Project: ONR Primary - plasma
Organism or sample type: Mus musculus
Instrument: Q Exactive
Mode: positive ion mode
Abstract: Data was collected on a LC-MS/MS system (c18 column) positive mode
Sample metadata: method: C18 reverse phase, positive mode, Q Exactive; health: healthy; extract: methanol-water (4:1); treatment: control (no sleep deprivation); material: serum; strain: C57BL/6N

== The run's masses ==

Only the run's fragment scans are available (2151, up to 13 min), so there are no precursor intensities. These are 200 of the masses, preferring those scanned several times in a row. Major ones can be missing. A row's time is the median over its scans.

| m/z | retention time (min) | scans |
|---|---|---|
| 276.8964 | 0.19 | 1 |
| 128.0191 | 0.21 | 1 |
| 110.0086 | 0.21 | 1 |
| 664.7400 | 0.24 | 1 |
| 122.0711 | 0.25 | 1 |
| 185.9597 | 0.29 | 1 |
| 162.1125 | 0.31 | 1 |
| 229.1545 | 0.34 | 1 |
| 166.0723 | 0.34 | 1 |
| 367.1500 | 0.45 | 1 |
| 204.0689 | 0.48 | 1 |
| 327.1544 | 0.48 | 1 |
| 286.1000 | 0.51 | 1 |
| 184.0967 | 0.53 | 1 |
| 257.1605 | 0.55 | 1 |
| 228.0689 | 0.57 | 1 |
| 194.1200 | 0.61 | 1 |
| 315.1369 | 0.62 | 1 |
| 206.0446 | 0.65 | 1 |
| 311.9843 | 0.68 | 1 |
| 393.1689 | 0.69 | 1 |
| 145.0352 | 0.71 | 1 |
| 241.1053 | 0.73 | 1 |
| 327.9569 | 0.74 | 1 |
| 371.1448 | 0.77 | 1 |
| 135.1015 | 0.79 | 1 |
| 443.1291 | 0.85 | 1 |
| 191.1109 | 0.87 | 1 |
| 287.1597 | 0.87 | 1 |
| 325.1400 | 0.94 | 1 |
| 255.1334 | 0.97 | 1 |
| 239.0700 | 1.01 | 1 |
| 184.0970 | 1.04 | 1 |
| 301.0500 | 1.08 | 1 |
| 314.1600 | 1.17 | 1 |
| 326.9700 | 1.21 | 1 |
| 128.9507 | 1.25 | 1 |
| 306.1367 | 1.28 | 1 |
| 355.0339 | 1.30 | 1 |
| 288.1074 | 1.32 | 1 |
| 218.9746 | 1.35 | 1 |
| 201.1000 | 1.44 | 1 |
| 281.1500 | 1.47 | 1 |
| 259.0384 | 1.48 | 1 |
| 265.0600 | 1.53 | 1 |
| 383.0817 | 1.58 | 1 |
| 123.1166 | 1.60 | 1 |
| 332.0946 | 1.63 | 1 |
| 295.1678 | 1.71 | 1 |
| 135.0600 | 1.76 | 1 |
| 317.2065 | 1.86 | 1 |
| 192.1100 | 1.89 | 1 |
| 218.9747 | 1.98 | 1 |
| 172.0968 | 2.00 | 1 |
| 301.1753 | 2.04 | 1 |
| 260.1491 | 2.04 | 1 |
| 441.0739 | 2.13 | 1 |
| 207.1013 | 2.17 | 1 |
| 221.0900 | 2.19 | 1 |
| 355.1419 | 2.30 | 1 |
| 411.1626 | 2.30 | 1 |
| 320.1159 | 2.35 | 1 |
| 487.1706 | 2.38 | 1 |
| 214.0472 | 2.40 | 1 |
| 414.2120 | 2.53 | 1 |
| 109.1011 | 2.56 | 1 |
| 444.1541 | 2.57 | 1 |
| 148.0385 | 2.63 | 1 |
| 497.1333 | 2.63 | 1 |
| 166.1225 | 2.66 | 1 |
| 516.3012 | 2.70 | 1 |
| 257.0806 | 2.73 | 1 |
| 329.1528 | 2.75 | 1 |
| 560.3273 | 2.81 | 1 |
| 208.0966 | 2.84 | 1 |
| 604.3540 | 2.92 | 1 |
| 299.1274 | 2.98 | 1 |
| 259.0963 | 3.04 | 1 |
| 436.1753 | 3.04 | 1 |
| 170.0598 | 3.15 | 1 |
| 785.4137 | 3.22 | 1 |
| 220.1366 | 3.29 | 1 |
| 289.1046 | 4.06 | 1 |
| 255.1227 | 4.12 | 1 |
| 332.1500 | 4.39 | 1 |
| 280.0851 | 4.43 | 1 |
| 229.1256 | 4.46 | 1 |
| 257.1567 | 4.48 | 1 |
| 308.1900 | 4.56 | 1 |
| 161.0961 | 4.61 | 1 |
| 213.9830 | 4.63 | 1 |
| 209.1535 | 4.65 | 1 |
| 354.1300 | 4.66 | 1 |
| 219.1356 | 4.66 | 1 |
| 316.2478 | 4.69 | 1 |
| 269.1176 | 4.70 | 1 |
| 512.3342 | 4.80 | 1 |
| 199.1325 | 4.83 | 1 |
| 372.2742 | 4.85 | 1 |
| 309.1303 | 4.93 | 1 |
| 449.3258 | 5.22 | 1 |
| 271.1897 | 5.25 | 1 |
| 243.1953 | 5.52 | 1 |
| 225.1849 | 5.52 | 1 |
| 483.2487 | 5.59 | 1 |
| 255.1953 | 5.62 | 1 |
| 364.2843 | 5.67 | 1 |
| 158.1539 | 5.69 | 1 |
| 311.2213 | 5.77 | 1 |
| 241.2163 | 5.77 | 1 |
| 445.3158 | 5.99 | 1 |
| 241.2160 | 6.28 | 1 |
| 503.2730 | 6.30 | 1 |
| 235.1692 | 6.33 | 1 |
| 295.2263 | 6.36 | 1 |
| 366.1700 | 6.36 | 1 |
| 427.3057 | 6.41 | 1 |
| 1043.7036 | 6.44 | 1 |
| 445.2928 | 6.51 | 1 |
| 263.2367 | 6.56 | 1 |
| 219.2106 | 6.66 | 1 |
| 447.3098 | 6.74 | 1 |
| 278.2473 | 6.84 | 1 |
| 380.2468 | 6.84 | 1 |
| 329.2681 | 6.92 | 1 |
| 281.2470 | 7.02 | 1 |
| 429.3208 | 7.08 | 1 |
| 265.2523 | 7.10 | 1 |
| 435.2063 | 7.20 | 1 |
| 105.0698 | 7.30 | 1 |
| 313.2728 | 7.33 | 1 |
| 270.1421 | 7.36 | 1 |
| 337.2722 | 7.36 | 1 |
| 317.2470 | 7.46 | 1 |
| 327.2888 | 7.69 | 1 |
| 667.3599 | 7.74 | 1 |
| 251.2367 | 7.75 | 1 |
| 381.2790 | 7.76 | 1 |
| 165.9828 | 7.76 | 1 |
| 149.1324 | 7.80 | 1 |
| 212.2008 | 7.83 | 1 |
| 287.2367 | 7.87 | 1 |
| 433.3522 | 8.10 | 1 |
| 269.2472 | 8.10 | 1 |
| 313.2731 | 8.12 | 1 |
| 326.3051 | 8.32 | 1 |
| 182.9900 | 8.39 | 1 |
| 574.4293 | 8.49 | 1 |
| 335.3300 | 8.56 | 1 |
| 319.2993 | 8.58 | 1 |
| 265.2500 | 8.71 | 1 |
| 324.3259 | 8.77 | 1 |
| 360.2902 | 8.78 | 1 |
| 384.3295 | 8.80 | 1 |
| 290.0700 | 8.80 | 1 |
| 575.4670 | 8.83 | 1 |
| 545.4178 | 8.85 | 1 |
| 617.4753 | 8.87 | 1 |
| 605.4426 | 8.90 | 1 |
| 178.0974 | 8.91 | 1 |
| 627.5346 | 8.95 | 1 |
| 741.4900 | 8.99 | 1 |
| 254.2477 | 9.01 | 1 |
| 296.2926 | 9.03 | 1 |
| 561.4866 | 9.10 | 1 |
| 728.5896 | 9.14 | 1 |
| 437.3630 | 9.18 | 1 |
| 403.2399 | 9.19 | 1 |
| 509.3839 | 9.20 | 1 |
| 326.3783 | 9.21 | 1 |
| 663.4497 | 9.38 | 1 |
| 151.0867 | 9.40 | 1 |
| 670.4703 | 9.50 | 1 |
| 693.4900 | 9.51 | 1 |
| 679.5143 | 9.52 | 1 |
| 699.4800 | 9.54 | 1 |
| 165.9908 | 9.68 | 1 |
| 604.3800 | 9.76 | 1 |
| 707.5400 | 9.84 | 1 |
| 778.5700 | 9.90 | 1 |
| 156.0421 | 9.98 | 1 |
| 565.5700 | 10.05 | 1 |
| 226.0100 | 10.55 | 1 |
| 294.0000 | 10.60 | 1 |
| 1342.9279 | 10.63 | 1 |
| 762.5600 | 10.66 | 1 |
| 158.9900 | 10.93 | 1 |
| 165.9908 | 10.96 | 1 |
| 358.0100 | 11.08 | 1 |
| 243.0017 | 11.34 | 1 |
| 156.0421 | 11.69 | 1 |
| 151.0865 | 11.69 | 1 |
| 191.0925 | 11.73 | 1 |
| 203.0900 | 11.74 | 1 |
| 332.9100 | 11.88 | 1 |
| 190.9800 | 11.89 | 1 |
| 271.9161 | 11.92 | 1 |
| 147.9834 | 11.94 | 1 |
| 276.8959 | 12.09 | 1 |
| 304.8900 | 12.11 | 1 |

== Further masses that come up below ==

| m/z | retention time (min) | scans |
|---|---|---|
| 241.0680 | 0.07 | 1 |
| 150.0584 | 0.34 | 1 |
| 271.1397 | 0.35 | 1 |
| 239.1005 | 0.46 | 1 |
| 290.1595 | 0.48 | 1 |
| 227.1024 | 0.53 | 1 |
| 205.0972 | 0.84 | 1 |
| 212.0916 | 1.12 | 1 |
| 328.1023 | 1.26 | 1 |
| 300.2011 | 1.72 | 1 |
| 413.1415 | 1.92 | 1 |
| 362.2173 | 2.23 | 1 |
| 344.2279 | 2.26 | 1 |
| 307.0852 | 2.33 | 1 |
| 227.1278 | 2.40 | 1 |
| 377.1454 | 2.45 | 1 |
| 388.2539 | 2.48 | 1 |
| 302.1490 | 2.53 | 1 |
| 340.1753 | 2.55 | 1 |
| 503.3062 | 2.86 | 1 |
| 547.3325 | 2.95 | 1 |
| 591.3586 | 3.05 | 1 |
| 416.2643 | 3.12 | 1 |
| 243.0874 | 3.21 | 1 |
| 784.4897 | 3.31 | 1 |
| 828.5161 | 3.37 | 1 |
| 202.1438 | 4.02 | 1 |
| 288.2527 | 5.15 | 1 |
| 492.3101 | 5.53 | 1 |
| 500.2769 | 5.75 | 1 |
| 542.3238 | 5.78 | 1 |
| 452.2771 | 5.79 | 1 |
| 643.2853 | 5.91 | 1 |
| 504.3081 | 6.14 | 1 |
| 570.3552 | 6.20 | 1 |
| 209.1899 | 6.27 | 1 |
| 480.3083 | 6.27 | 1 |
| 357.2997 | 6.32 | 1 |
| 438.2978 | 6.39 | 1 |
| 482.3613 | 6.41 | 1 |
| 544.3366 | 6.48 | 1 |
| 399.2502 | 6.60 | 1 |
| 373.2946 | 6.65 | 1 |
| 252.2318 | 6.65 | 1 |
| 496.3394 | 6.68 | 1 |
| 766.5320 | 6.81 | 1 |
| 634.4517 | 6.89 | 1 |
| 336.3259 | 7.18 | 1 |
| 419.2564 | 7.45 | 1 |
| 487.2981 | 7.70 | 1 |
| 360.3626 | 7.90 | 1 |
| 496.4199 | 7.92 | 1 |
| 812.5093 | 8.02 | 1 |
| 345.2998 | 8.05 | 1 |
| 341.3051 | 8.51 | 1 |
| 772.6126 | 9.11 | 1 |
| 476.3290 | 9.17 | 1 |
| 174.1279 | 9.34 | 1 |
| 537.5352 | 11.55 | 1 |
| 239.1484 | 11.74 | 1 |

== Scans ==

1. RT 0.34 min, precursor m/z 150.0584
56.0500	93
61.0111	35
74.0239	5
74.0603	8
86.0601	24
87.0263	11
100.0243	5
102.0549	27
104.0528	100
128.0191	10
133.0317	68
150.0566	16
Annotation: Putatively Methionine (C5H11NO2S, [M+H]+): CSCCC(N)C(=O)O.
Annotated peaks: 56.0500 C3H6N+ loss of C2H6O2S; 61.0111 C2H5S+ loss of C3H7NO2; 74.0239 C2H4NO2+ loss of C3H8S; 74.0603 C3H8NO+ loss of C2H4OS; 87.0263 C4H7S+ loss of CH5NO2; 102.0549 C4H8NO2+ loss of CH4S; 104.0528 C4H10NS+ loss of CH2O2; 133.0317 C5H9O2S+ loss of NH3; 150.0566 precursor

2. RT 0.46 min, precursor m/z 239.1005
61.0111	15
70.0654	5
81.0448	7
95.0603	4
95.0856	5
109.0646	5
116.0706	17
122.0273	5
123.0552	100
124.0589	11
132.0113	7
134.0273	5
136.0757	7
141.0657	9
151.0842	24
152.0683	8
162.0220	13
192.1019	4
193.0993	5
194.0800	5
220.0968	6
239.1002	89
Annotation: [M+Na]+ of C9H16N2O4, probably 2,5-Bis(acetylamino)pentanoic acid, CC(=O)NCCCC(NC(C)=O)C(=O)O. Confidence 0.84. Class: Carboxylic acids and derivatives. This ion alone may not settle the call.
Annotated peaks: 70.0654 C4H8N+; 81.0448 C4H5N2+; 95.0603 C5H7N2+; 95.0856 C7H11+; 109.0646 C7H9O+; 116.0706 C5H10NO2+; 123.0552 C6H7N2O+; 136.0757 C8H10NO+; 141.0657 C6H9N2O2+ loss of C3H7NaO2; 151.0842 C6H12N2NaO+ loss of C3H4O3; 152.0683 C6H11NNaO2+ loss of C3H5NO2; 239.1002 precursor

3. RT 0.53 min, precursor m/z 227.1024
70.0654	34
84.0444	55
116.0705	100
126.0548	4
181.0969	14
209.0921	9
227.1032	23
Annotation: Putatively PyroGlu-Pro (C10H14N2O4, [M+H]+): O=C1CCC(C(=O)N2CCCC2C(=O)O)N1 Stereochemistry is not determined.
Annotated peaks: 70.0654 C4H8N+ pyrrolinium (proline/pyrrolidine immonium); 84.0444 C4H6NO+ (*C1CCC(=O)N1); 116.0705 C5H10NO2+; 181.0969 C9H13N2O2+ loss of CH2O2; 209.0921 C10H13N2O3+ loss of H2O; 227.1032 precursor

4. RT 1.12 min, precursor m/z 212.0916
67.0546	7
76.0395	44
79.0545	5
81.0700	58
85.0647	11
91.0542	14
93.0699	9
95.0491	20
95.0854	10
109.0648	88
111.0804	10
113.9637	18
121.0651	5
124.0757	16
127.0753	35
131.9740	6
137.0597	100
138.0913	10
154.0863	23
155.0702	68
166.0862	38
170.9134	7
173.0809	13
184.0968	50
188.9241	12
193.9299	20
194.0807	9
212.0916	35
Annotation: A weak lead: FA 8:2;O2 amide of glycine, C10H15NO5, [M+H-H2O]+. Confidence 0.61.
Annotated peaks: 67.0546 C5H7+; 76.0395 C2H6NO2+; 79.0545 C6H7+; 81.0700 C6H9+; 85.0647 C5H9O+; 91.0542 C7H7+; 93.0699 C7H9+; 95.0491 C6H7O+; 95.0854 C7H11+; 109.0648 C7H9O+; 111.0804 C7H11O+; 121.0651 C8H9O+ loss of C2H5NO3; 124.0757 C7H10NO+ loss of C3H4O3; 127.0753 C7H11O2+ loss of C3H3NO2; 137.0597 C8H9O2+ loss of C2H5NO2; 138.0913 C8H12NO+ loss of C2H2O3; 154.0863 C8H12NO2+ loss of C2H2O2; 155.0702 C8H11O3+ loss of C2H3NO; 166.0862 C9H12NO2+ loss of CH2O2; 173.0809 C8H13O4+ loss of C2HN; 184.0968 C9H14NO3+ loss of CO; 194.0807 C10H12NO3+ loss of H2O; 212.0916 precursor

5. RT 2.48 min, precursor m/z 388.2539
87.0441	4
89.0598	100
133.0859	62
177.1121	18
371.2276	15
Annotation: Best structure, with high confidence: Octaethylene glycol, OCCOCCOCCOCCOCCOCCOCCOCCO (C16H34O9, [M+NH4]+). Confidence 0.90. Class: Organooxygen compounds.
Chance of each structure for C16H34O9 [M+NH4]+: Octaethylene glycol, OCCOCCOCCOCCOCCOCCOCCOCCO (90%); something else (10%)
Annotated peaks: 87.0441 C4H7O2+; 89.0598 C4H9O2+ (*CCOCCO); 133.0859 C6H13O3+ (*CCOCCOCCO); 177.1121 C8H17O4+ (*CCOCCOCCOCCO); 371.2276 C16H35O9+ loss of NH3

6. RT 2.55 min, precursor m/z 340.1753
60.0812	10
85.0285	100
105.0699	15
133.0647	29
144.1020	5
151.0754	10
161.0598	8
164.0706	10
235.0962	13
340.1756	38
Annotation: A weak lead: CAR 10:4;O2, C17H25NO6, [M+H]+. Confidence 0.54.
Annotated peaks: 60.0812 C3H10N+; 85.0285 C4H5O2+; 105.0699 C8H9+; 133.0647 C9H9O+; 144.1020 C7H14NO2+; 151.0754 C9H11O2+; 161.0598 C10H9O2+; 164.0706 C9H10NO2+; 235.0962 C13H15O4+; 340.1756 precursor

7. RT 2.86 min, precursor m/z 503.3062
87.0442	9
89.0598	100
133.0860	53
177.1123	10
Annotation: [M+H]+, C22H46O12, C(O)COCCOCCOCCOCCOCCOCCOCCOCCOCCOCCO, undecaethylene glycol [level 2]. Compound class: Organic oxygen compounds / Organooxygen compounds.
Annotated peaks: 87.0442 C4H7O2+; 89.0598 C4H9O2+ (*CCOCCO); 133.0860 C6H13O3+ (*CCOCCOCCO); 177.1123 C8H17O4+ (*CCOCCOCCOCCO)

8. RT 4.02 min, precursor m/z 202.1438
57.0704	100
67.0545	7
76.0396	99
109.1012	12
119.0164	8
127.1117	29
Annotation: C10H19NO3, seen as [M+H]+. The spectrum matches Capryloylglycine, CCCCCCCC(O)=NCC(=O)O (MSI level 2). A positional isomer or stereoisomer could give the same spectrum.
Annotated peaks: 57.0704 C4H9+ (*CCCC); 67.0545 C5H7+; 76.0396 C2H6NO2+; 109.1012 C8H13+ loss of C2H7NO3; 127.1117 C8H15O+ loss of C2H5NO2

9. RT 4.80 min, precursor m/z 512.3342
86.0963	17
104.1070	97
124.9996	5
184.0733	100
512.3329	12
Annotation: A weak lead: LPC 16:0;O, C24H50NO8P, [M+H]+. Confidence 0.99.
Annotated peaks: 86.0963 C5H12N+; 104.1070 C5H14NO+; 124.9996 C2H6O4P+; 184.0733 C5H15NO4P+; 512.3329 precursor

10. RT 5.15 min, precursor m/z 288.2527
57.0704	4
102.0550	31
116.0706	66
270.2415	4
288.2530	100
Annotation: [M+H]+ of C16H33NO3; probably 2-(dodecylamino)-3-hydroxybutanoic acid, CCCCCCCCCCCCNC(C(=O)O)C(C)O or a near isomer. Confidence 0.78.
Chance of each structure for C16H33NO3 [M+H]+: 2-(dodecylamino)-3-hydroxybutanoic acid, CCCCCCCCCCCCNC(C(=O)O)C(C)O (35%); 3-[2-hydroxydodecyl(methyl)amino]propanoic acid, CCCCCCCCCCC(O)CN(C)CCC(=O)O (6%); something else (59%)
Annotated peaks: 57.0704 C4H9+; 102.0550 C4H8NO2+; 116.0706 C5H10NO2+; 288.2530 precursor

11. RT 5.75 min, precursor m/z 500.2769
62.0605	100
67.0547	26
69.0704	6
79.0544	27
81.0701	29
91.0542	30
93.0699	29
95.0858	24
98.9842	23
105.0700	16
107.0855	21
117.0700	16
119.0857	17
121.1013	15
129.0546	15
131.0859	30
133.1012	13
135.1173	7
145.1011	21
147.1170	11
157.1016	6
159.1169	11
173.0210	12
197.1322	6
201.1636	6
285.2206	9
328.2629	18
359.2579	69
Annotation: lysophosphatidylethanolamine; LPE 20:5; C25H42NO7P; [M+H]+.
Annotated peaks: 62.0605 C2H8NO+; 67.0547 C5H7+; 69.0704 C5H9+; 79.0544 C6H7+; 81.0701 C6H9+; 91.0542 C7H7+; 93.0699 C7H9+; 95.0858 C7H11+; 98.9842 H4O4P+; 105.0700 C8H9+; 107.0855 C8H11+; 117.0700 C9H9+; 119.0857 C9H11+; 121.1013 C9H13+; 129.0546 C6H9O3+; 131.0859 C10H11+; 133.1012 C10H13+; 135.1173 C10H15+; 145.1011 C11H13+; 147.1170 C11H15+; 157.1016 C12H13+; 159.1169 C12H15+; 173.0210 C3H10O6P+; 197.1322 C15H17+; 201.1636 C15H21+; 285.2206 C20H29O+; 328.2629 C22H34NO+; 359.2579 C23H35O3+

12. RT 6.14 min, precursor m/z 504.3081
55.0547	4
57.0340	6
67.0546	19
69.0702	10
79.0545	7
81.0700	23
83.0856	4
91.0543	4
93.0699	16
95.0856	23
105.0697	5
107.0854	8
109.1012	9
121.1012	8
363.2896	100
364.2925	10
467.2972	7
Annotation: Level 3: LPE 20:3 | C25H46NO7P | [M+H]+.
Annotated peaks: 55.0547 C4H7+; 57.0340 C3H5O+; 67.0546 C5H7+; 69.0702 C5H9+; 79.0545 C6H7+; 81.0700 C6H9+; 83.0856 C6H11+; 91.0543 C7H7+; 93.0699 C7H9+; 95.0856 C7H11+; 105.0697 C8H9+; 107.0854 C8H11+; 109.1012 C8H13+; 121.1012 C9H13+; 363.2896 C23H39O3+

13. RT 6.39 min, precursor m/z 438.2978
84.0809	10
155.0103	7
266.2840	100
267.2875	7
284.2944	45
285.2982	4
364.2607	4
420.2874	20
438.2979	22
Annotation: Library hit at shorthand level: LPE O-16:1 | C21H44NO6P | [M+H]+. Double-bond position and branching are not determined. Class: ether lysophosphatidylethanolamine.
Annotated peaks: 84.0809 C5H10N+; 155.0103 C3H8O5P+; 266.2840 C18H36N+; 284.2944 C18H38NO+; 364.2607 C18H39NO4P+ loss of C3H6O2; 420.2874 C21H43NO5P+ loss of H2O; 438.2979 precursor

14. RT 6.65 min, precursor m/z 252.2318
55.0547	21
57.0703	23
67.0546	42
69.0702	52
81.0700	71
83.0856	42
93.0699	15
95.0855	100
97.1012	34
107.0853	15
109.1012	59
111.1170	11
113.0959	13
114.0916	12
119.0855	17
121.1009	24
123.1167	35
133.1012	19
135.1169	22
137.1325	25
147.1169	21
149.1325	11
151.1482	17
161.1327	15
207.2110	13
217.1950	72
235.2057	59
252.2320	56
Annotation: A weak lead: FA 16:2 amide, C16H29NO, [M+H]+. Confidence 0.55.
Annotated peaks: 55.0547 C4H7+; 57.0703 C4H9+; 67.0546 C5H7+; 69.0702 C5H9+; 81.0700 C6H9+; 83.0856 C6H11+; 93.0699 C7H9+; 95.0855 C7H11+; 97.1012 C7H13+; 107.0853 C8H11+; 109.1012 C8H13+; 111.1170 C8H15+; 113.0959 C7H13O+; 114.0916 C6H12NO+; 119.0855 C9H11+; 121.1009 C9H13+; 123.1167 C9H15+; 133.1012 C10H13+; 135.1169 C10H15+; 137.1325 C10H17+; 149.1325 C11H17+; 151.1482 C11H19+; 207.2110 C15H27+ loss of CH3NO; 217.1950 C16H25+ loss of H2O + NH3; 235.2057 C16H27O+ loss of NH3; 252.2320 precursor

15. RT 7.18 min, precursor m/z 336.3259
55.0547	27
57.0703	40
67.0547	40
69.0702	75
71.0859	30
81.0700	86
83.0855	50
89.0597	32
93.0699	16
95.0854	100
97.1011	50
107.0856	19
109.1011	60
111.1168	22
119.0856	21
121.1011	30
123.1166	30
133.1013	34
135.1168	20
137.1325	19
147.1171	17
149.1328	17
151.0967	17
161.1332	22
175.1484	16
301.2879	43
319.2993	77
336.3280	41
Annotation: A weak lead: FA 22:2 amide, C22H41NO, [M+H]+. Confidence 0.91.
Annotated peaks: 55.0547 C4H7+; 57.0703 C4H9+; 67.0547 C5H7+; 69.0702 C5H9+; 71.0859 C5H11+; 81.0700 C6H9+; 83.0855 C6H11+; 93.0699 C7H9+; 95.0854 C7H11+; 97.1011 C7H13+; 107.0856 C8H11+; 109.1011 C8H13+; 111.1168 C8H15+; 119.0856 C9H11+; 121.1011 C9H13+; 123.1166 C9H15+; 133.1013 C10H13+; 135.1168 C10H15+; 137.1325 C10H17+; 147.1171 C11H15+; 149.1328 C11H17+; 161.1332 C12H17+; 175.1484 C13H19+; 301.2879 C22H37+ loss of H2O + NH3; 319.2993 C22H39O+ loss of NH3; 336.3280 precursor

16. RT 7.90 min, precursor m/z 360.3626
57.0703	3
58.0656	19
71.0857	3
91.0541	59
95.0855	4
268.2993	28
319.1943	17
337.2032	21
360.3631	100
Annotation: [M]+ of C25H46N: Cetalkonium, CCCCCCCCCCCCCCCC[N+](C)(C)Cc1ccccc1, or an isomer much like it. Confidence 0.97. Class: Benzene and substituted derivatives.
Annotated peaks: 57.0703 C4H9+; 58.0656 C3H8N+; 71.0857 C5H11+; 91.0541 C7H7+; 95.0855 C7H11+; 268.2993 C18H38N+ loss of C7H8; 360.3631 precursor

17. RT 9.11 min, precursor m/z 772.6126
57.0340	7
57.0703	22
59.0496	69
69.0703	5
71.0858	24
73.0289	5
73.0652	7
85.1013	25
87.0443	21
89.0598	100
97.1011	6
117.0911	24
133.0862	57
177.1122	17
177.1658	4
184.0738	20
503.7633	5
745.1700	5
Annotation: Tentatively CCCCCCCCCCCCCCCCCCOCCOCCOCCOCCOCCOCCOCCOCCOCCOCCOCCO or a related isomer (C40H82O12, [M+NH4]+). Confidence 0.56. Class: Organooxygen compounds.
Annotated peaks: 57.0340 C3H5O+; 57.0703 C4H9+; 59.0496 C3H7O+; 69.0703 C5H9+; 71.0858 C5H11+; 73.0289 C3H5O2+; 73.0652 C4H9O+; 85.1013 C6H13+; 87.0443 C4H7O2+; 89.0598 C4H9O2+; 97.1011 C7H13+; 117.0911 C6H13O2+; 133.0862 C6H13O3+; 177.1122 C8H17O4+

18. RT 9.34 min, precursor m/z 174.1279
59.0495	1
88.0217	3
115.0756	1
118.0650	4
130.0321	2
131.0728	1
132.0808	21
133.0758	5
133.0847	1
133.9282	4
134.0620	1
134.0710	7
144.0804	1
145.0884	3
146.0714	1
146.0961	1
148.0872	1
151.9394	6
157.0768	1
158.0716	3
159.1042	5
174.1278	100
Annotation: [M+H]+ of C12H15N; best candidate, uncertain: 2,2,4-Trimethyl-1,2-dihydroquinoline, CC1=CC(C)(C)Nc2ccccc21. Confidence 0.62.
Chance of each structure for C12H15N [M+H]+: 2,2,4-Trimethyl-1,2-dihydroquinoline, CC1=CC(C)(C)Nc2ccccc21 (62%); something else (38%)
Annotated peaks: 118.0650 C8H8N+ loss of C4H8; 132.0808 C9H10N+ loss of C3H6; 144.0804 C10H10N+ loss of C2H6; 145.0884 C10H11N+•; 146.0961 C10H12N+ loss of C2H4; 159.1042 C11H13N+•; 174.1278 precursor

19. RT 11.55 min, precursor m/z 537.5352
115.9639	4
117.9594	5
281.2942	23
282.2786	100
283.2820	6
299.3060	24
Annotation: Tentatively N-[2-(hexadecanoylamino)ethyl]hexadecanamide, CCCCCCCCCCCCCCCC(=O)NCCNC(=O)CCCCCCCCCCCCCCC or a related isomer (C34H68N2O2, [M+H]+). Confidence 0.67.
Annotated peaks: 281.2942 C18H37N2+; 282.2786 C18H36NO+; 299.3060 C18H39N2O+

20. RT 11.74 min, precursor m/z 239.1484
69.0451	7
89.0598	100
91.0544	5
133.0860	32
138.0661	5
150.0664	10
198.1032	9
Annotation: [M+H]+ of C10H22O6; best candidate, uncertain: pentaethylene glycol, OCCOCCOCCOCCOCCO. Confidence 0.51.
Chance of each structure for C10H22O6 [M+H]+: pentaethylene glycol, OCCOCCOCCOCCOCCO (51%); something else (49%)
Annotated peaks: 89.0598 C4H9O2+; 91.0544 C7H7+; 133.0860 C6H13O3+

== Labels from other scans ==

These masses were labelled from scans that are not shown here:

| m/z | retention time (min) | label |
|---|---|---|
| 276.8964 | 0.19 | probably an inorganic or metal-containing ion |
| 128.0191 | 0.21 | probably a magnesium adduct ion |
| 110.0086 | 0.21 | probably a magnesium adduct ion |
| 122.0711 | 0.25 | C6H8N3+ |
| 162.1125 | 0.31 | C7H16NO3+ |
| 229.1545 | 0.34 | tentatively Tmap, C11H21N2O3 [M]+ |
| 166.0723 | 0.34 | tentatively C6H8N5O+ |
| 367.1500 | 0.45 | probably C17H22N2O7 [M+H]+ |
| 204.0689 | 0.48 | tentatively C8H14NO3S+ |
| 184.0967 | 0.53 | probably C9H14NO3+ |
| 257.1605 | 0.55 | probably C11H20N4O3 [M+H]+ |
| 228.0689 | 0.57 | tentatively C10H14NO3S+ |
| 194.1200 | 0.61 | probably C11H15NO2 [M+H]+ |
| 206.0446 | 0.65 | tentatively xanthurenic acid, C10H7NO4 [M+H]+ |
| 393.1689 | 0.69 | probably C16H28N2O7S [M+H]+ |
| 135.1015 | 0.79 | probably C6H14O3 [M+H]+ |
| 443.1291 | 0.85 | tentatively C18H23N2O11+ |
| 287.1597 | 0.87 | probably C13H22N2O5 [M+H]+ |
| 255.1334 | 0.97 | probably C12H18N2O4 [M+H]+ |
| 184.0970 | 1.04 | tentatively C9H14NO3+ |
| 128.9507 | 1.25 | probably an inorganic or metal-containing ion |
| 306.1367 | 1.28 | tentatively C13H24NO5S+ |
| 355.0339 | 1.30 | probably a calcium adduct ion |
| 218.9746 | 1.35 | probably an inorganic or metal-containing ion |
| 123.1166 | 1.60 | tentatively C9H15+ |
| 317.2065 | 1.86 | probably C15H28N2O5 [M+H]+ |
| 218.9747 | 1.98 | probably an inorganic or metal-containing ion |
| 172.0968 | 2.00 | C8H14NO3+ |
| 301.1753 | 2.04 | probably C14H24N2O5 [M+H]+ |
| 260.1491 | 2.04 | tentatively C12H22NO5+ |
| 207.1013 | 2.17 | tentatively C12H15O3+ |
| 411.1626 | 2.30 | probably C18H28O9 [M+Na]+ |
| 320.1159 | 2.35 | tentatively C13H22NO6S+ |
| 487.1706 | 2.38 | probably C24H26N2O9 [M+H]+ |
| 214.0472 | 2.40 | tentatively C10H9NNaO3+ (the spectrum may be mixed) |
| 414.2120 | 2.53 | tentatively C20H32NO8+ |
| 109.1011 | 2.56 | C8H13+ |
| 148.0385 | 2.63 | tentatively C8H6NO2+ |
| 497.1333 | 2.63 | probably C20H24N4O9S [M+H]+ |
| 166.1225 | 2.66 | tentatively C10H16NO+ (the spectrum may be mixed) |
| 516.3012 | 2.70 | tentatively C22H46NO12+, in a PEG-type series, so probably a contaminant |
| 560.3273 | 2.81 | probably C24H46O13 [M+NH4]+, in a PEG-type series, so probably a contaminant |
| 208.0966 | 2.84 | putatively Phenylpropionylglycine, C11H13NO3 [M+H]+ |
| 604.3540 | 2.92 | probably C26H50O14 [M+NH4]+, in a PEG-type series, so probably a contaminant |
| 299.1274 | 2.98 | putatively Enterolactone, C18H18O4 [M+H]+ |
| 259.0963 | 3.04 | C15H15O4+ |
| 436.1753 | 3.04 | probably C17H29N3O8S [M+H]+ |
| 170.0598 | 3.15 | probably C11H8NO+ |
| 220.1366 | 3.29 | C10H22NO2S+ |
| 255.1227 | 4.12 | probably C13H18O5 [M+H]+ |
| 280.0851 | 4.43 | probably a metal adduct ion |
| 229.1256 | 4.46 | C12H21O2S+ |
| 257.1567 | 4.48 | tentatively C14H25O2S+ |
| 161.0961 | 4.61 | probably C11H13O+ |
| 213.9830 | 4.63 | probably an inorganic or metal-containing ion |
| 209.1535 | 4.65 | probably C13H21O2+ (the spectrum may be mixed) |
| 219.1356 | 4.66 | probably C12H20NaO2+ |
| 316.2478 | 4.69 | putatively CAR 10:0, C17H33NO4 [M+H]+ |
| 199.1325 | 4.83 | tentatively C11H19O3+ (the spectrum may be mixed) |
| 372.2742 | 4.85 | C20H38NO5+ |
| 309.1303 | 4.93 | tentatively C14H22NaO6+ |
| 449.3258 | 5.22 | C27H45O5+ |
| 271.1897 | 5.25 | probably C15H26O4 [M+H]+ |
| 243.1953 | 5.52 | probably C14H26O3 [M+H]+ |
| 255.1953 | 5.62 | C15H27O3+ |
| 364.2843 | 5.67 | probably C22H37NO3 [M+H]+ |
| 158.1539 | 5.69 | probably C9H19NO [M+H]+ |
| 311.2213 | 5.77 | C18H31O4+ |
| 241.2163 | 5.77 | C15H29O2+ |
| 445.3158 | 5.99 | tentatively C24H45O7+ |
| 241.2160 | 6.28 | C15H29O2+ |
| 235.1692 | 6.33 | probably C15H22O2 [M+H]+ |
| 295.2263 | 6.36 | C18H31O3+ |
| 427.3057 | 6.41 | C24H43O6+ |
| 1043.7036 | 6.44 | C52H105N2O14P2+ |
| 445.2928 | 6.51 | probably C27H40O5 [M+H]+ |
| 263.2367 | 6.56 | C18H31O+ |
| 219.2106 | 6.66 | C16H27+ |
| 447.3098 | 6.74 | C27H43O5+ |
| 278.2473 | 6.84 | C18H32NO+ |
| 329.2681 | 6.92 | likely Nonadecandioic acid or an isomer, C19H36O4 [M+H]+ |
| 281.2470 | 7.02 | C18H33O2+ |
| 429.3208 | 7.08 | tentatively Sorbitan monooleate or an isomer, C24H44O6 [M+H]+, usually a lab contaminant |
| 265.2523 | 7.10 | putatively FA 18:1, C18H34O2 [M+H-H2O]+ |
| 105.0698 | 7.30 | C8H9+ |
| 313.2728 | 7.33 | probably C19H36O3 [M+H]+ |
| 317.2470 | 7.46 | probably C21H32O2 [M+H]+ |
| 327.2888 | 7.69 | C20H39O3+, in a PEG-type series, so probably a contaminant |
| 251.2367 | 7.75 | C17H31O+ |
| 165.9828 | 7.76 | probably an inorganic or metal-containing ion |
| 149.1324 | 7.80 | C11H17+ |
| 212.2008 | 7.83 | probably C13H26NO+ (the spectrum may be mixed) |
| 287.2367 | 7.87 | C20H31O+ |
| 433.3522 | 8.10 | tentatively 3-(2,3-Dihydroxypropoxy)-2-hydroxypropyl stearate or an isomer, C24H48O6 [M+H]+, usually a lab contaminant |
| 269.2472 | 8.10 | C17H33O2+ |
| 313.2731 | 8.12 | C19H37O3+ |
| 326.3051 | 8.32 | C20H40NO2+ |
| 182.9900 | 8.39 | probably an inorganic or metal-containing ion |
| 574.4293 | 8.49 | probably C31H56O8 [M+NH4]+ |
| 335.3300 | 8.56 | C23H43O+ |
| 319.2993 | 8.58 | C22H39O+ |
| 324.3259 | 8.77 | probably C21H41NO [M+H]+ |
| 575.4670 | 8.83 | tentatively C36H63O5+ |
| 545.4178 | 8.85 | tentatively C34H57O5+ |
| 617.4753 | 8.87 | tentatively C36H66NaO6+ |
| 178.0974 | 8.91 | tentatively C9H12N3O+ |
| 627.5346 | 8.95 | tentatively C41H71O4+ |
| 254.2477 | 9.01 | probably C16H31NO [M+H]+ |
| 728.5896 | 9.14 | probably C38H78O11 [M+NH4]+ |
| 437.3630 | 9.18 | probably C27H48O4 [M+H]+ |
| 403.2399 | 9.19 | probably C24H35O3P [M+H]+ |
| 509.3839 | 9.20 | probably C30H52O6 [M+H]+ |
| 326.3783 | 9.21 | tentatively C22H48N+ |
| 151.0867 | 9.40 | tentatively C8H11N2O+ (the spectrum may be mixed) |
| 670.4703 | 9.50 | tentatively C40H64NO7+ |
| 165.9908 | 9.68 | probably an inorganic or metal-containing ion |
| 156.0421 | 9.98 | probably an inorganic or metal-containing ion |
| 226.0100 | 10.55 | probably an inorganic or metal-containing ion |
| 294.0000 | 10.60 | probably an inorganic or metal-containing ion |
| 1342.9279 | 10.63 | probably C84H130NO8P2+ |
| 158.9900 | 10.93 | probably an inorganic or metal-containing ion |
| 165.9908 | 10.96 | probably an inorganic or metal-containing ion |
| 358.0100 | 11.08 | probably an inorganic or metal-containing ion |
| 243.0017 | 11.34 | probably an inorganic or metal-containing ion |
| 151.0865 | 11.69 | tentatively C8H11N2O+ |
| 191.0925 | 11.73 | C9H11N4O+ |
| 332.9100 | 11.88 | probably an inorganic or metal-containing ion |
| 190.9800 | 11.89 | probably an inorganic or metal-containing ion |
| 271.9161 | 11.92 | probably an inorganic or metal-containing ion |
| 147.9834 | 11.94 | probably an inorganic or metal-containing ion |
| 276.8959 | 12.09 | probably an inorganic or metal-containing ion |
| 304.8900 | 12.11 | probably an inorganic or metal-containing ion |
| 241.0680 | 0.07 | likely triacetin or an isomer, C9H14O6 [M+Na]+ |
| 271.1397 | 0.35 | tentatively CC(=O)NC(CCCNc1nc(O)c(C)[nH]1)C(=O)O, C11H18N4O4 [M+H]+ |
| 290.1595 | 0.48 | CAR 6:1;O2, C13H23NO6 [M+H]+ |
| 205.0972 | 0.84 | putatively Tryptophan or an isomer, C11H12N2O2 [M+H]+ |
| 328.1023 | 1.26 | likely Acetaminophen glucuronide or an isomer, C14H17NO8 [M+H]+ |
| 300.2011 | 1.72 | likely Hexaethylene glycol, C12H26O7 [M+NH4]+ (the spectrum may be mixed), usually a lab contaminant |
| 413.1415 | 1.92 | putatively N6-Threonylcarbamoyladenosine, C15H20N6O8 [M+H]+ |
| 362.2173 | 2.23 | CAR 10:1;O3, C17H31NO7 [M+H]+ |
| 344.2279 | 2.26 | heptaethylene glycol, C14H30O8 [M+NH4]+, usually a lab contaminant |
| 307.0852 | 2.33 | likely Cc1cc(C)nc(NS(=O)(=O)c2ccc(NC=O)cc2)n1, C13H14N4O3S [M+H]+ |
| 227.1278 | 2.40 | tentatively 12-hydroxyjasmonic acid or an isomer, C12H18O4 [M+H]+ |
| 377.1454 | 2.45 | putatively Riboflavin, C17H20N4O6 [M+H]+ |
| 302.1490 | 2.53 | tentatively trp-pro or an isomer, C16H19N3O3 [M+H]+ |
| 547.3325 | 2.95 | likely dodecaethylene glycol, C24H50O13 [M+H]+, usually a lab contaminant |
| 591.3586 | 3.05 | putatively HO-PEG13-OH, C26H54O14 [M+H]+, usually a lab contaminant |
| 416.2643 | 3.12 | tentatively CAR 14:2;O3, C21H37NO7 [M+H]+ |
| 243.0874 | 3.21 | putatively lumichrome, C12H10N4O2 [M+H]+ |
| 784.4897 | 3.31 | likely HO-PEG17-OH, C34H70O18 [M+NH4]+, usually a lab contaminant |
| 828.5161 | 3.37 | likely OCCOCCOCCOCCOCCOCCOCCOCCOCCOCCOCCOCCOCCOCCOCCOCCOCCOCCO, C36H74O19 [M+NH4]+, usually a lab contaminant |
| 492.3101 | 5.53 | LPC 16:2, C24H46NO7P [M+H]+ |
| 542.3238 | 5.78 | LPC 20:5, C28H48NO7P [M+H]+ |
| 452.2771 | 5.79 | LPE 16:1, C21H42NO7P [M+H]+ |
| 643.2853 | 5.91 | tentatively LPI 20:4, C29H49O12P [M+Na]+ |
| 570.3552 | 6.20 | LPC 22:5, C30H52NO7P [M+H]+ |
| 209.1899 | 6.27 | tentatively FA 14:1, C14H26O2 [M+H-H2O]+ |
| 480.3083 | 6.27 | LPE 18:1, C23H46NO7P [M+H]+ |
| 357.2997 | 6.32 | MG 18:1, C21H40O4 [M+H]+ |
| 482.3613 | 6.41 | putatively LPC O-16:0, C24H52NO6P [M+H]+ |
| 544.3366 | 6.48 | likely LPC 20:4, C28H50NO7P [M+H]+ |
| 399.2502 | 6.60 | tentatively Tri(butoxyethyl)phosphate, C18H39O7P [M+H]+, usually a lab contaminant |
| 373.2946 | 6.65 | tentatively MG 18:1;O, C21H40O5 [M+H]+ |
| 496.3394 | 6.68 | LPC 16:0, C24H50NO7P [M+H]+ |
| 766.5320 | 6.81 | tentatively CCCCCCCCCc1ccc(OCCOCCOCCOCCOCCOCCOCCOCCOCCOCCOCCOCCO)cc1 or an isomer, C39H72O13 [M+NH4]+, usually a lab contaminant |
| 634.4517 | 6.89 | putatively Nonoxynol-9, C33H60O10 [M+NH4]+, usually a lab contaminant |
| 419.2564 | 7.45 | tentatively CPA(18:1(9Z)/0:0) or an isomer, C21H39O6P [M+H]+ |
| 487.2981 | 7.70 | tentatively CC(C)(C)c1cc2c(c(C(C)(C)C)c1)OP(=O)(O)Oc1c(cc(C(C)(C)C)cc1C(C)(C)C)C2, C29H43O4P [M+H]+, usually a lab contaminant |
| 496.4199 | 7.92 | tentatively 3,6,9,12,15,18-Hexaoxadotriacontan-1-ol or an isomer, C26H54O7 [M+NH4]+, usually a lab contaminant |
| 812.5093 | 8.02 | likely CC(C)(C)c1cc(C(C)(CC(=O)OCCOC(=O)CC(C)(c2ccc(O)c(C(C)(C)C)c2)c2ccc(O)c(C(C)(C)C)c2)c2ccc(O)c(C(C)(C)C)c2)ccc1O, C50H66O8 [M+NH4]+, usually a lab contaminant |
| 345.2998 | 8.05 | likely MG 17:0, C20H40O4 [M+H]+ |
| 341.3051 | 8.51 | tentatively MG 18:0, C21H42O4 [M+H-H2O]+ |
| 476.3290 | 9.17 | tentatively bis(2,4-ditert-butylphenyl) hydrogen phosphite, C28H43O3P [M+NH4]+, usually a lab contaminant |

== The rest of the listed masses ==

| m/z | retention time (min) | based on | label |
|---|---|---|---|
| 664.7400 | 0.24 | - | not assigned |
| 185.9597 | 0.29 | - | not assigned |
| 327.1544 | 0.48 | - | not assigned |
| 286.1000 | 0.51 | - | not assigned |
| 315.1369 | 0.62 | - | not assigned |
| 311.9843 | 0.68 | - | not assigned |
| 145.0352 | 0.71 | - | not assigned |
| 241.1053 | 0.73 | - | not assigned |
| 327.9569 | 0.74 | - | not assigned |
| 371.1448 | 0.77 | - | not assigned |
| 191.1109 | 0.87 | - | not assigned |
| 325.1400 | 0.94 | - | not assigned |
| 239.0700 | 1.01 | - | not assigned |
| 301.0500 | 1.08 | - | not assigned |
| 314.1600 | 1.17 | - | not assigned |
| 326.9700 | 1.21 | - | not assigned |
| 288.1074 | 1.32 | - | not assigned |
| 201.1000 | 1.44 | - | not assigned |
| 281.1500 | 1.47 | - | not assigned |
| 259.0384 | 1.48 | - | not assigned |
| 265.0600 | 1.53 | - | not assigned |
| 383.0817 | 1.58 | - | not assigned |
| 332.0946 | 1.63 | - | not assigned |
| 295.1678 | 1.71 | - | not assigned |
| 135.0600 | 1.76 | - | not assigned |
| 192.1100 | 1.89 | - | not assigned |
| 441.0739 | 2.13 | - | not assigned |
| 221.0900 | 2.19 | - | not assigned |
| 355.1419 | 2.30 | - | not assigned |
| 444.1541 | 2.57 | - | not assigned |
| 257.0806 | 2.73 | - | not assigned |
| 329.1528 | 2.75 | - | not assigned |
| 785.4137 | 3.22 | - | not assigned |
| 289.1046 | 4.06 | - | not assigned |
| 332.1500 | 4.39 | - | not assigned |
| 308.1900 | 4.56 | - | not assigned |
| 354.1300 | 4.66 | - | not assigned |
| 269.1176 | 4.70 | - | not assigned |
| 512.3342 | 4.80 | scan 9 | tentatively LPC 16:0;O, C24H50NO8P [M+H]+ |
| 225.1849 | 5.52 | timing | probably [M+H-H2O]+ of the molecule that gives 243.1953 (C14H26O3) |
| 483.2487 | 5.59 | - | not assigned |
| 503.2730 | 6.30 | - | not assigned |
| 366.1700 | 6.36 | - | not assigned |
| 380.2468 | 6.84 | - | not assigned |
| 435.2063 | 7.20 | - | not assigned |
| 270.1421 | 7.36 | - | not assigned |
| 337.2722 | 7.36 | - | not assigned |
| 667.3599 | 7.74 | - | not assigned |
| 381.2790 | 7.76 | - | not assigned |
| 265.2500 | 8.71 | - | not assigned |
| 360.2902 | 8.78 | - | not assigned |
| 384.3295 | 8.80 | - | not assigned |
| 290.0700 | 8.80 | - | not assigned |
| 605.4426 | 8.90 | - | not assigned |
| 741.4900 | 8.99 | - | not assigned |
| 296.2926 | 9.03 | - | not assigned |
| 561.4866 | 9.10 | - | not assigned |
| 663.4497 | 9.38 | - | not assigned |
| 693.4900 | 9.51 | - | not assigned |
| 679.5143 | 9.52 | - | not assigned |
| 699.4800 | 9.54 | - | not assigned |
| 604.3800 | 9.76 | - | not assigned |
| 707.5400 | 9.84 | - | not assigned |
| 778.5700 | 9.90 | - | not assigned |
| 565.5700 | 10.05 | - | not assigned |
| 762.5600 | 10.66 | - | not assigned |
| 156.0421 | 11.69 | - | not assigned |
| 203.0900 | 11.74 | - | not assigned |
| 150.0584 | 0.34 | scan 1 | putatively Methionine, C5H11NO2S [M+H]+ |
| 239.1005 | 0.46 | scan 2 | likely 2,5-Bis(acetylamino)pentanoic acid, C9H16N2O4 [M+Na]+ |
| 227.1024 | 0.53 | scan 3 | putatively PyroGlu-Pro, C10H14N2O4 [M+H]+ |
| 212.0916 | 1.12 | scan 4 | tentatively FA 8:2;O2 amide of glycine, C10H15NO5 [M+H-H2O]+ |
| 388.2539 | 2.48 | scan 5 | Octaethylene glycol, C16H34O9 [M+NH4]+, usually a lab contaminant |
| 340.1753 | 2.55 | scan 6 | tentatively CAR 10:4;O2, C17H25NO6 [M+H]+ |
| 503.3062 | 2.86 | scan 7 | putatively undecaethylene glycol, C22H46O12 [M+H]+, usually a lab contaminant |
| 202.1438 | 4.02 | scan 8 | putatively Capryloylglycine, C10H19NO3 [M+H]+ |
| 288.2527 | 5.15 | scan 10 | likely 2-(dodecylamino)-3-hydroxybutanoic acid or an isomer, C16H33NO3 [M+H]+ |
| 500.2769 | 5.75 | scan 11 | LPE 20:5, C25H42NO7P [M+H]+ |
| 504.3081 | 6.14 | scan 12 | LPE 20:3, C25H46NO7P [M+H]+ |
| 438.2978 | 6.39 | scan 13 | putatively LPE O-16:1, C21H44NO6P [M+H]+ |
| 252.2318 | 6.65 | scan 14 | tentatively FA 16:2 amide, C16H29NO [M+H]+ |
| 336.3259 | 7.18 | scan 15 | tentatively FA 22:2 amide, C22H41NO [M+H]+, usually a lab contaminant |
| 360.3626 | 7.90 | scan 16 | Cetalkonium or an isomer, C25H46N [M]+, usually a lab contaminant |
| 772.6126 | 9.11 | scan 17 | tentatively CCCCCCCCCCCCCCCCCCOCCOCCOCCOCCOCCOCCOCCOCCOCCOCCOCCO or an isomer, C40H82O12 [M+NH4]+, usually a lab contaminant |
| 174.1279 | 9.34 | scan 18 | tentatively 2,2,4-Trimethyl-1,2-dihydroquinoline, C12H15N [M+H]+, usually a lab contaminant |
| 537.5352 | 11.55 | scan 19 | tentatively N-[2-(hexadecanoylamino)ethyl]hexadecanamide or an isomer, C34H68N2O2 [M+H]+, usually a lab contaminant |
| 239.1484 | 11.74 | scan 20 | tentatively pentaethylene glycol, C10H22O6 [M+H]+, usually a lab contaminant |

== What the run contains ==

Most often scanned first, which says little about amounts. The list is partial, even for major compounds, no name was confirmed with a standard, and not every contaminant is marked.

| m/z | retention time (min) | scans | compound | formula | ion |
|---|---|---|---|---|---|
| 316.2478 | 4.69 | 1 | putatively CAR 10:0 | C17H33NO4 | [M+H]+ |
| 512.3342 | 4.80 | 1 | tentatively LPC 16:0;O | C24H50NO8P | [M+H]+ |
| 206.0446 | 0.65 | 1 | tentatively xanthurenic acid | C10H7NO4 | [M+H]+ |
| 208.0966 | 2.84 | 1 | putatively Phenylpropionylglycine | C11H13NO3 | [M+H]+ |
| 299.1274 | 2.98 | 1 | putatively Enterolactone | C18H18O4 | [M+H]+ |
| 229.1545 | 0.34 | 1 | tentatively Tmap | C11H21N2O3 | [M]+ |
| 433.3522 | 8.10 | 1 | tentatively 3-(2,3-Dihydroxypropoxy)-2-hydroxypropyl stearate or an isomer, usually a lab contaminant | C24H48O6 | [M+H]+ |
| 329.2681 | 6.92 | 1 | likely Nonadecandioic acid or an isomer | C19H36O4 | [M+H]+ |
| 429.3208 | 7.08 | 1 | tentatively Sorbitan monooleate or an isomer, usually a lab contaminant | C24H44O6 | [M+H]+ |
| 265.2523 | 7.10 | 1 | putatively FA 18:1 | C18H34O2 | [M+H-H2O]+ |
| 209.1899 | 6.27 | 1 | tentatively FA 14:1 | C14H26O2 | [M+H-H2O]+ |
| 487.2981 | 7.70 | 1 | tentatively CC(C)(C)c1cc2c(c(C(C)(C)C)c1)OP(=O)(O)Oc1c(cc(C(C)(C)C)cc1C(C)(C)C)C2, usually a lab contaminant | C29H43O4P | [M+H]+ |
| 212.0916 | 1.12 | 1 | tentatively FA 8:2;O2 amide of glycine | C10H15NO5 | [M+H-H2O]+ |
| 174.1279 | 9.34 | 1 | tentatively 2,2,4-Trimethyl-1,2-dihydroquinoline, usually a lab contaminant | C12H15N | [M+H]+ |
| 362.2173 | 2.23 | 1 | CAR 10:1;O3 | C17H31NO7 | [M+H]+ |
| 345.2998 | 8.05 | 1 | likely MG 17:0 | C20H40O4 | [M+H]+ |
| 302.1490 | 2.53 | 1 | tentatively trp-pro or an isomer | C16H19N3O3 | [M+H]+ |
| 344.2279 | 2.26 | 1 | heptaethylene glycol, usually a lab contaminant | C14H30O8 | [M+NH4]+ |
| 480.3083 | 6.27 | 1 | LPE 18:1 | C23H46NO7P | [M+H]+ |
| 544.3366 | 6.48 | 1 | likely LPC 20:4 | C28H50NO7P | [M+H]+ |
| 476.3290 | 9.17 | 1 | tentatively bis(2,4-ditert-butylphenyl) hydrogen phosphite, usually a lab contaminant | C28H43O3P | [M+NH4]+ |
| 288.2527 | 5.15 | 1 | likely 2-(dodecylamino)-3-hydroxybutanoic acid or an isomer | C16H33NO3 | [M+H]+ |
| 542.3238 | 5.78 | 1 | LPC 20:5 | C28H48NO7P | [M+H]+ |
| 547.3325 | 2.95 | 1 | likely dodecaethylene glycol, usually a lab contaminant | C24H50O13 | [M+H]+ |
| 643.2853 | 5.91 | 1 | tentatively LPI 20:4 | C29H49O12P | [M+Na]+ |
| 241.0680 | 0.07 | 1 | likely triacetin or an isomer | C9H14O6 | [M+Na]+ |
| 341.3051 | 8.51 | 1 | tentatively MG 18:0 | C21H42O4 | [M+H-H2O]+ |
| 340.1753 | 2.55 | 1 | tentatively CAR 10:4;O2 | C17H25NO6 | [M+H]+ |
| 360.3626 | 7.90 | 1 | Cetalkonium or an isomer, usually a lab contaminant | C25H46N | [M]+ |
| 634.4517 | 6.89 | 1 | putatively Nonoxynol-9, usually a lab contaminant | C33H60O10 | [M+NH4]+ |
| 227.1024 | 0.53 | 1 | putatively PyroGlu-Pro | C10H14N2O4 | [M+H]+ |
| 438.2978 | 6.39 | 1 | putatively LPE O-16:1 | C21H44NO6P | [M+H]+ |
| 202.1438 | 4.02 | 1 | putatively Capryloylglycine | C10H19NO3 | [M+H]+ |
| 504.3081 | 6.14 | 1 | LPE 20:3 | C25H46NO7P | [M+H]+ |
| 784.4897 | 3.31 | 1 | likely HO-PEG17-OH, usually a lab contaminant | C34H70O18 | [M+NH4]+ |
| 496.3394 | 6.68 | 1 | LPC 16:0 | C24H50NO7P | [M+H]+ |
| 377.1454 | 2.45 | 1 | putatively Riboflavin | C17H20N4O6 | [M+H]+ |
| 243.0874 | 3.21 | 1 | putatively lumichrome | C12H10N4O2 | [M+H]+ |
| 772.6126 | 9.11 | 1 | tentatively CCCCCCCCCCCCCCCCCCOCCOCCOCCOCCOCCOCCOCCOCCOCCOCCOCCO or an isomer, usually a lab contaminant | C40H82O12 | [M+NH4]+ |
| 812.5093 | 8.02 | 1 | likely CC(C)(C)c1cc(C(C)(CC(=O)OCCOC(=O)CC(C)(c2ccc(O)c(C(C)(C)C)c2)c2ccc(O)c(C(C)(C)C)c2)c2ccc(O)c(C(C)(C)C)c2)ccc1O, usually a lab contaminant | C50H66O8 | [M+NH4]+ |
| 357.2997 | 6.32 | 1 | MG 18:1 | C21H40O4 | [M+H]+ |
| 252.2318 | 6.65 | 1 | tentatively FA 16:2 amide | C16H29NO | [M+H]+ |
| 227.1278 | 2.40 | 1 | tentatively 12-hydroxyjasmonic acid or an isomer | C12H18O4 | [M+H]+ |
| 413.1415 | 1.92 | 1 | putatively N6-Threonylcarbamoyladenosine | C15H20N6O8 | [M+H]+ |
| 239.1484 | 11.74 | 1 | tentatively pentaethylene glycol, usually a lab contaminant | C10H22O6 | [M+H]+ |
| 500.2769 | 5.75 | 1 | LPE 20:5 | C25H42NO7P | [M+H]+ |
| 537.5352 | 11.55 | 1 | tentatively N-[2-(hexadecanoylamino)ethyl]hexadecanamide or an isomer, usually a lab contaminant | C34H68N2O2 | [M+H]+ |
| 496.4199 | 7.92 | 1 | tentatively 3,6,9,12,15,18-Hexaoxadotriacontan-1-ol or an isomer, usually a lab contaminant | C26H54O7 | [M+NH4]+ |
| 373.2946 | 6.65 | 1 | tentatively MG 18:1;O | C21H40O5 | [M+H]+ |
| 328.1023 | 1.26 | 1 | likely Acetaminophen glucuronide or an isomer | C14H17NO8 | [M+H]+ |
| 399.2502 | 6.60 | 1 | tentatively Tri(butoxyethyl)phosphate, usually a lab contaminant | C18H39O7P | [M+H]+ |
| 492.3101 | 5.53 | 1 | LPC 16:2 | C24H46NO7P | [M+H]+ |
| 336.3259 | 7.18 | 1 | tentatively FA 22:2 amide, usually a lab contaminant | C22H41NO | [M+H]+ |
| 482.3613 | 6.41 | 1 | putatively LPC O-16:0 | C24H52NO6P | [M+H]+ |
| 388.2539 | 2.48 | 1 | Octaethylene glycol, usually a lab contaminant | C16H34O9 | [M+NH4]+ |
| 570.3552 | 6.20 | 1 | LPC 22:5 | C30H52NO7P | [M+H]+ |
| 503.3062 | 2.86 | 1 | putatively undecaethylene glycol, usually a lab contaminant | C22H46O12 | [M+H]+ |
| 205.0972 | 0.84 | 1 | putatively Tryptophan or an isomer | C11H12N2O2 | [M+H]+ |
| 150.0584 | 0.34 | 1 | putatively Methionine | C5H11NO2S | [M+H]+ |
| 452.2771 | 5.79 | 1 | LPE 16:1 | C21H42NO7P | [M+H]+ |
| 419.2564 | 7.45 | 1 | tentatively CPA(18:1(9Z)/0:0) or an isomer | C21H39O6P | [M+H]+ |
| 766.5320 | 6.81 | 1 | tentatively CCCCCCCCCc1ccc(OCCOCCOCCOCCOCCOCCOCCOCCOCCOCCOCCOCCO)cc1 or an isomer, usually a lab contaminant | C39H72O13 | [M+NH4]+ |
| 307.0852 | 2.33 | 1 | likely Cc1cc(C)nc(NS(=O)(=O)c2ccc(NC=O)cc2)n1 | C13H14N4O3S | [M+H]+ |
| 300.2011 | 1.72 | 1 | likely Hexaethylene glycol (the spectrum may be mixed), usually a lab contaminant | C12H26O7 | [M+NH4]+ |
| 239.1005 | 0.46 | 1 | likely 2,5-Bis(acetylamino)pentanoic acid | C9H16N2O4 | [M+Na]+ |
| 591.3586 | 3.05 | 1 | putatively HO-PEG13-OH, usually a lab contaminant | C26H54O14 | [M+H]+ |
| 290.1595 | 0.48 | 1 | CAR 6:1;O2 | C13H23NO6 | [M+H]+ |
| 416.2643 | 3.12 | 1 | tentatively CAR 14:2;O3 | C21H37NO7 | [M+H]+ |
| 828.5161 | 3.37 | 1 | likely OCCOCCOCCOCCOCCOCCOCCOCCOCCOCCOCCOCCOCCOCCOCCOCCOCCOCCO, usually a lab contaminant | C36H74O19 | [M+NH4]+ |
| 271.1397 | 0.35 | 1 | tentatively CC(=O)NC(CCCNc1nc(O)c(C)[nH]1)C(=O)O | C11H18N4O4 | [M+H]+ |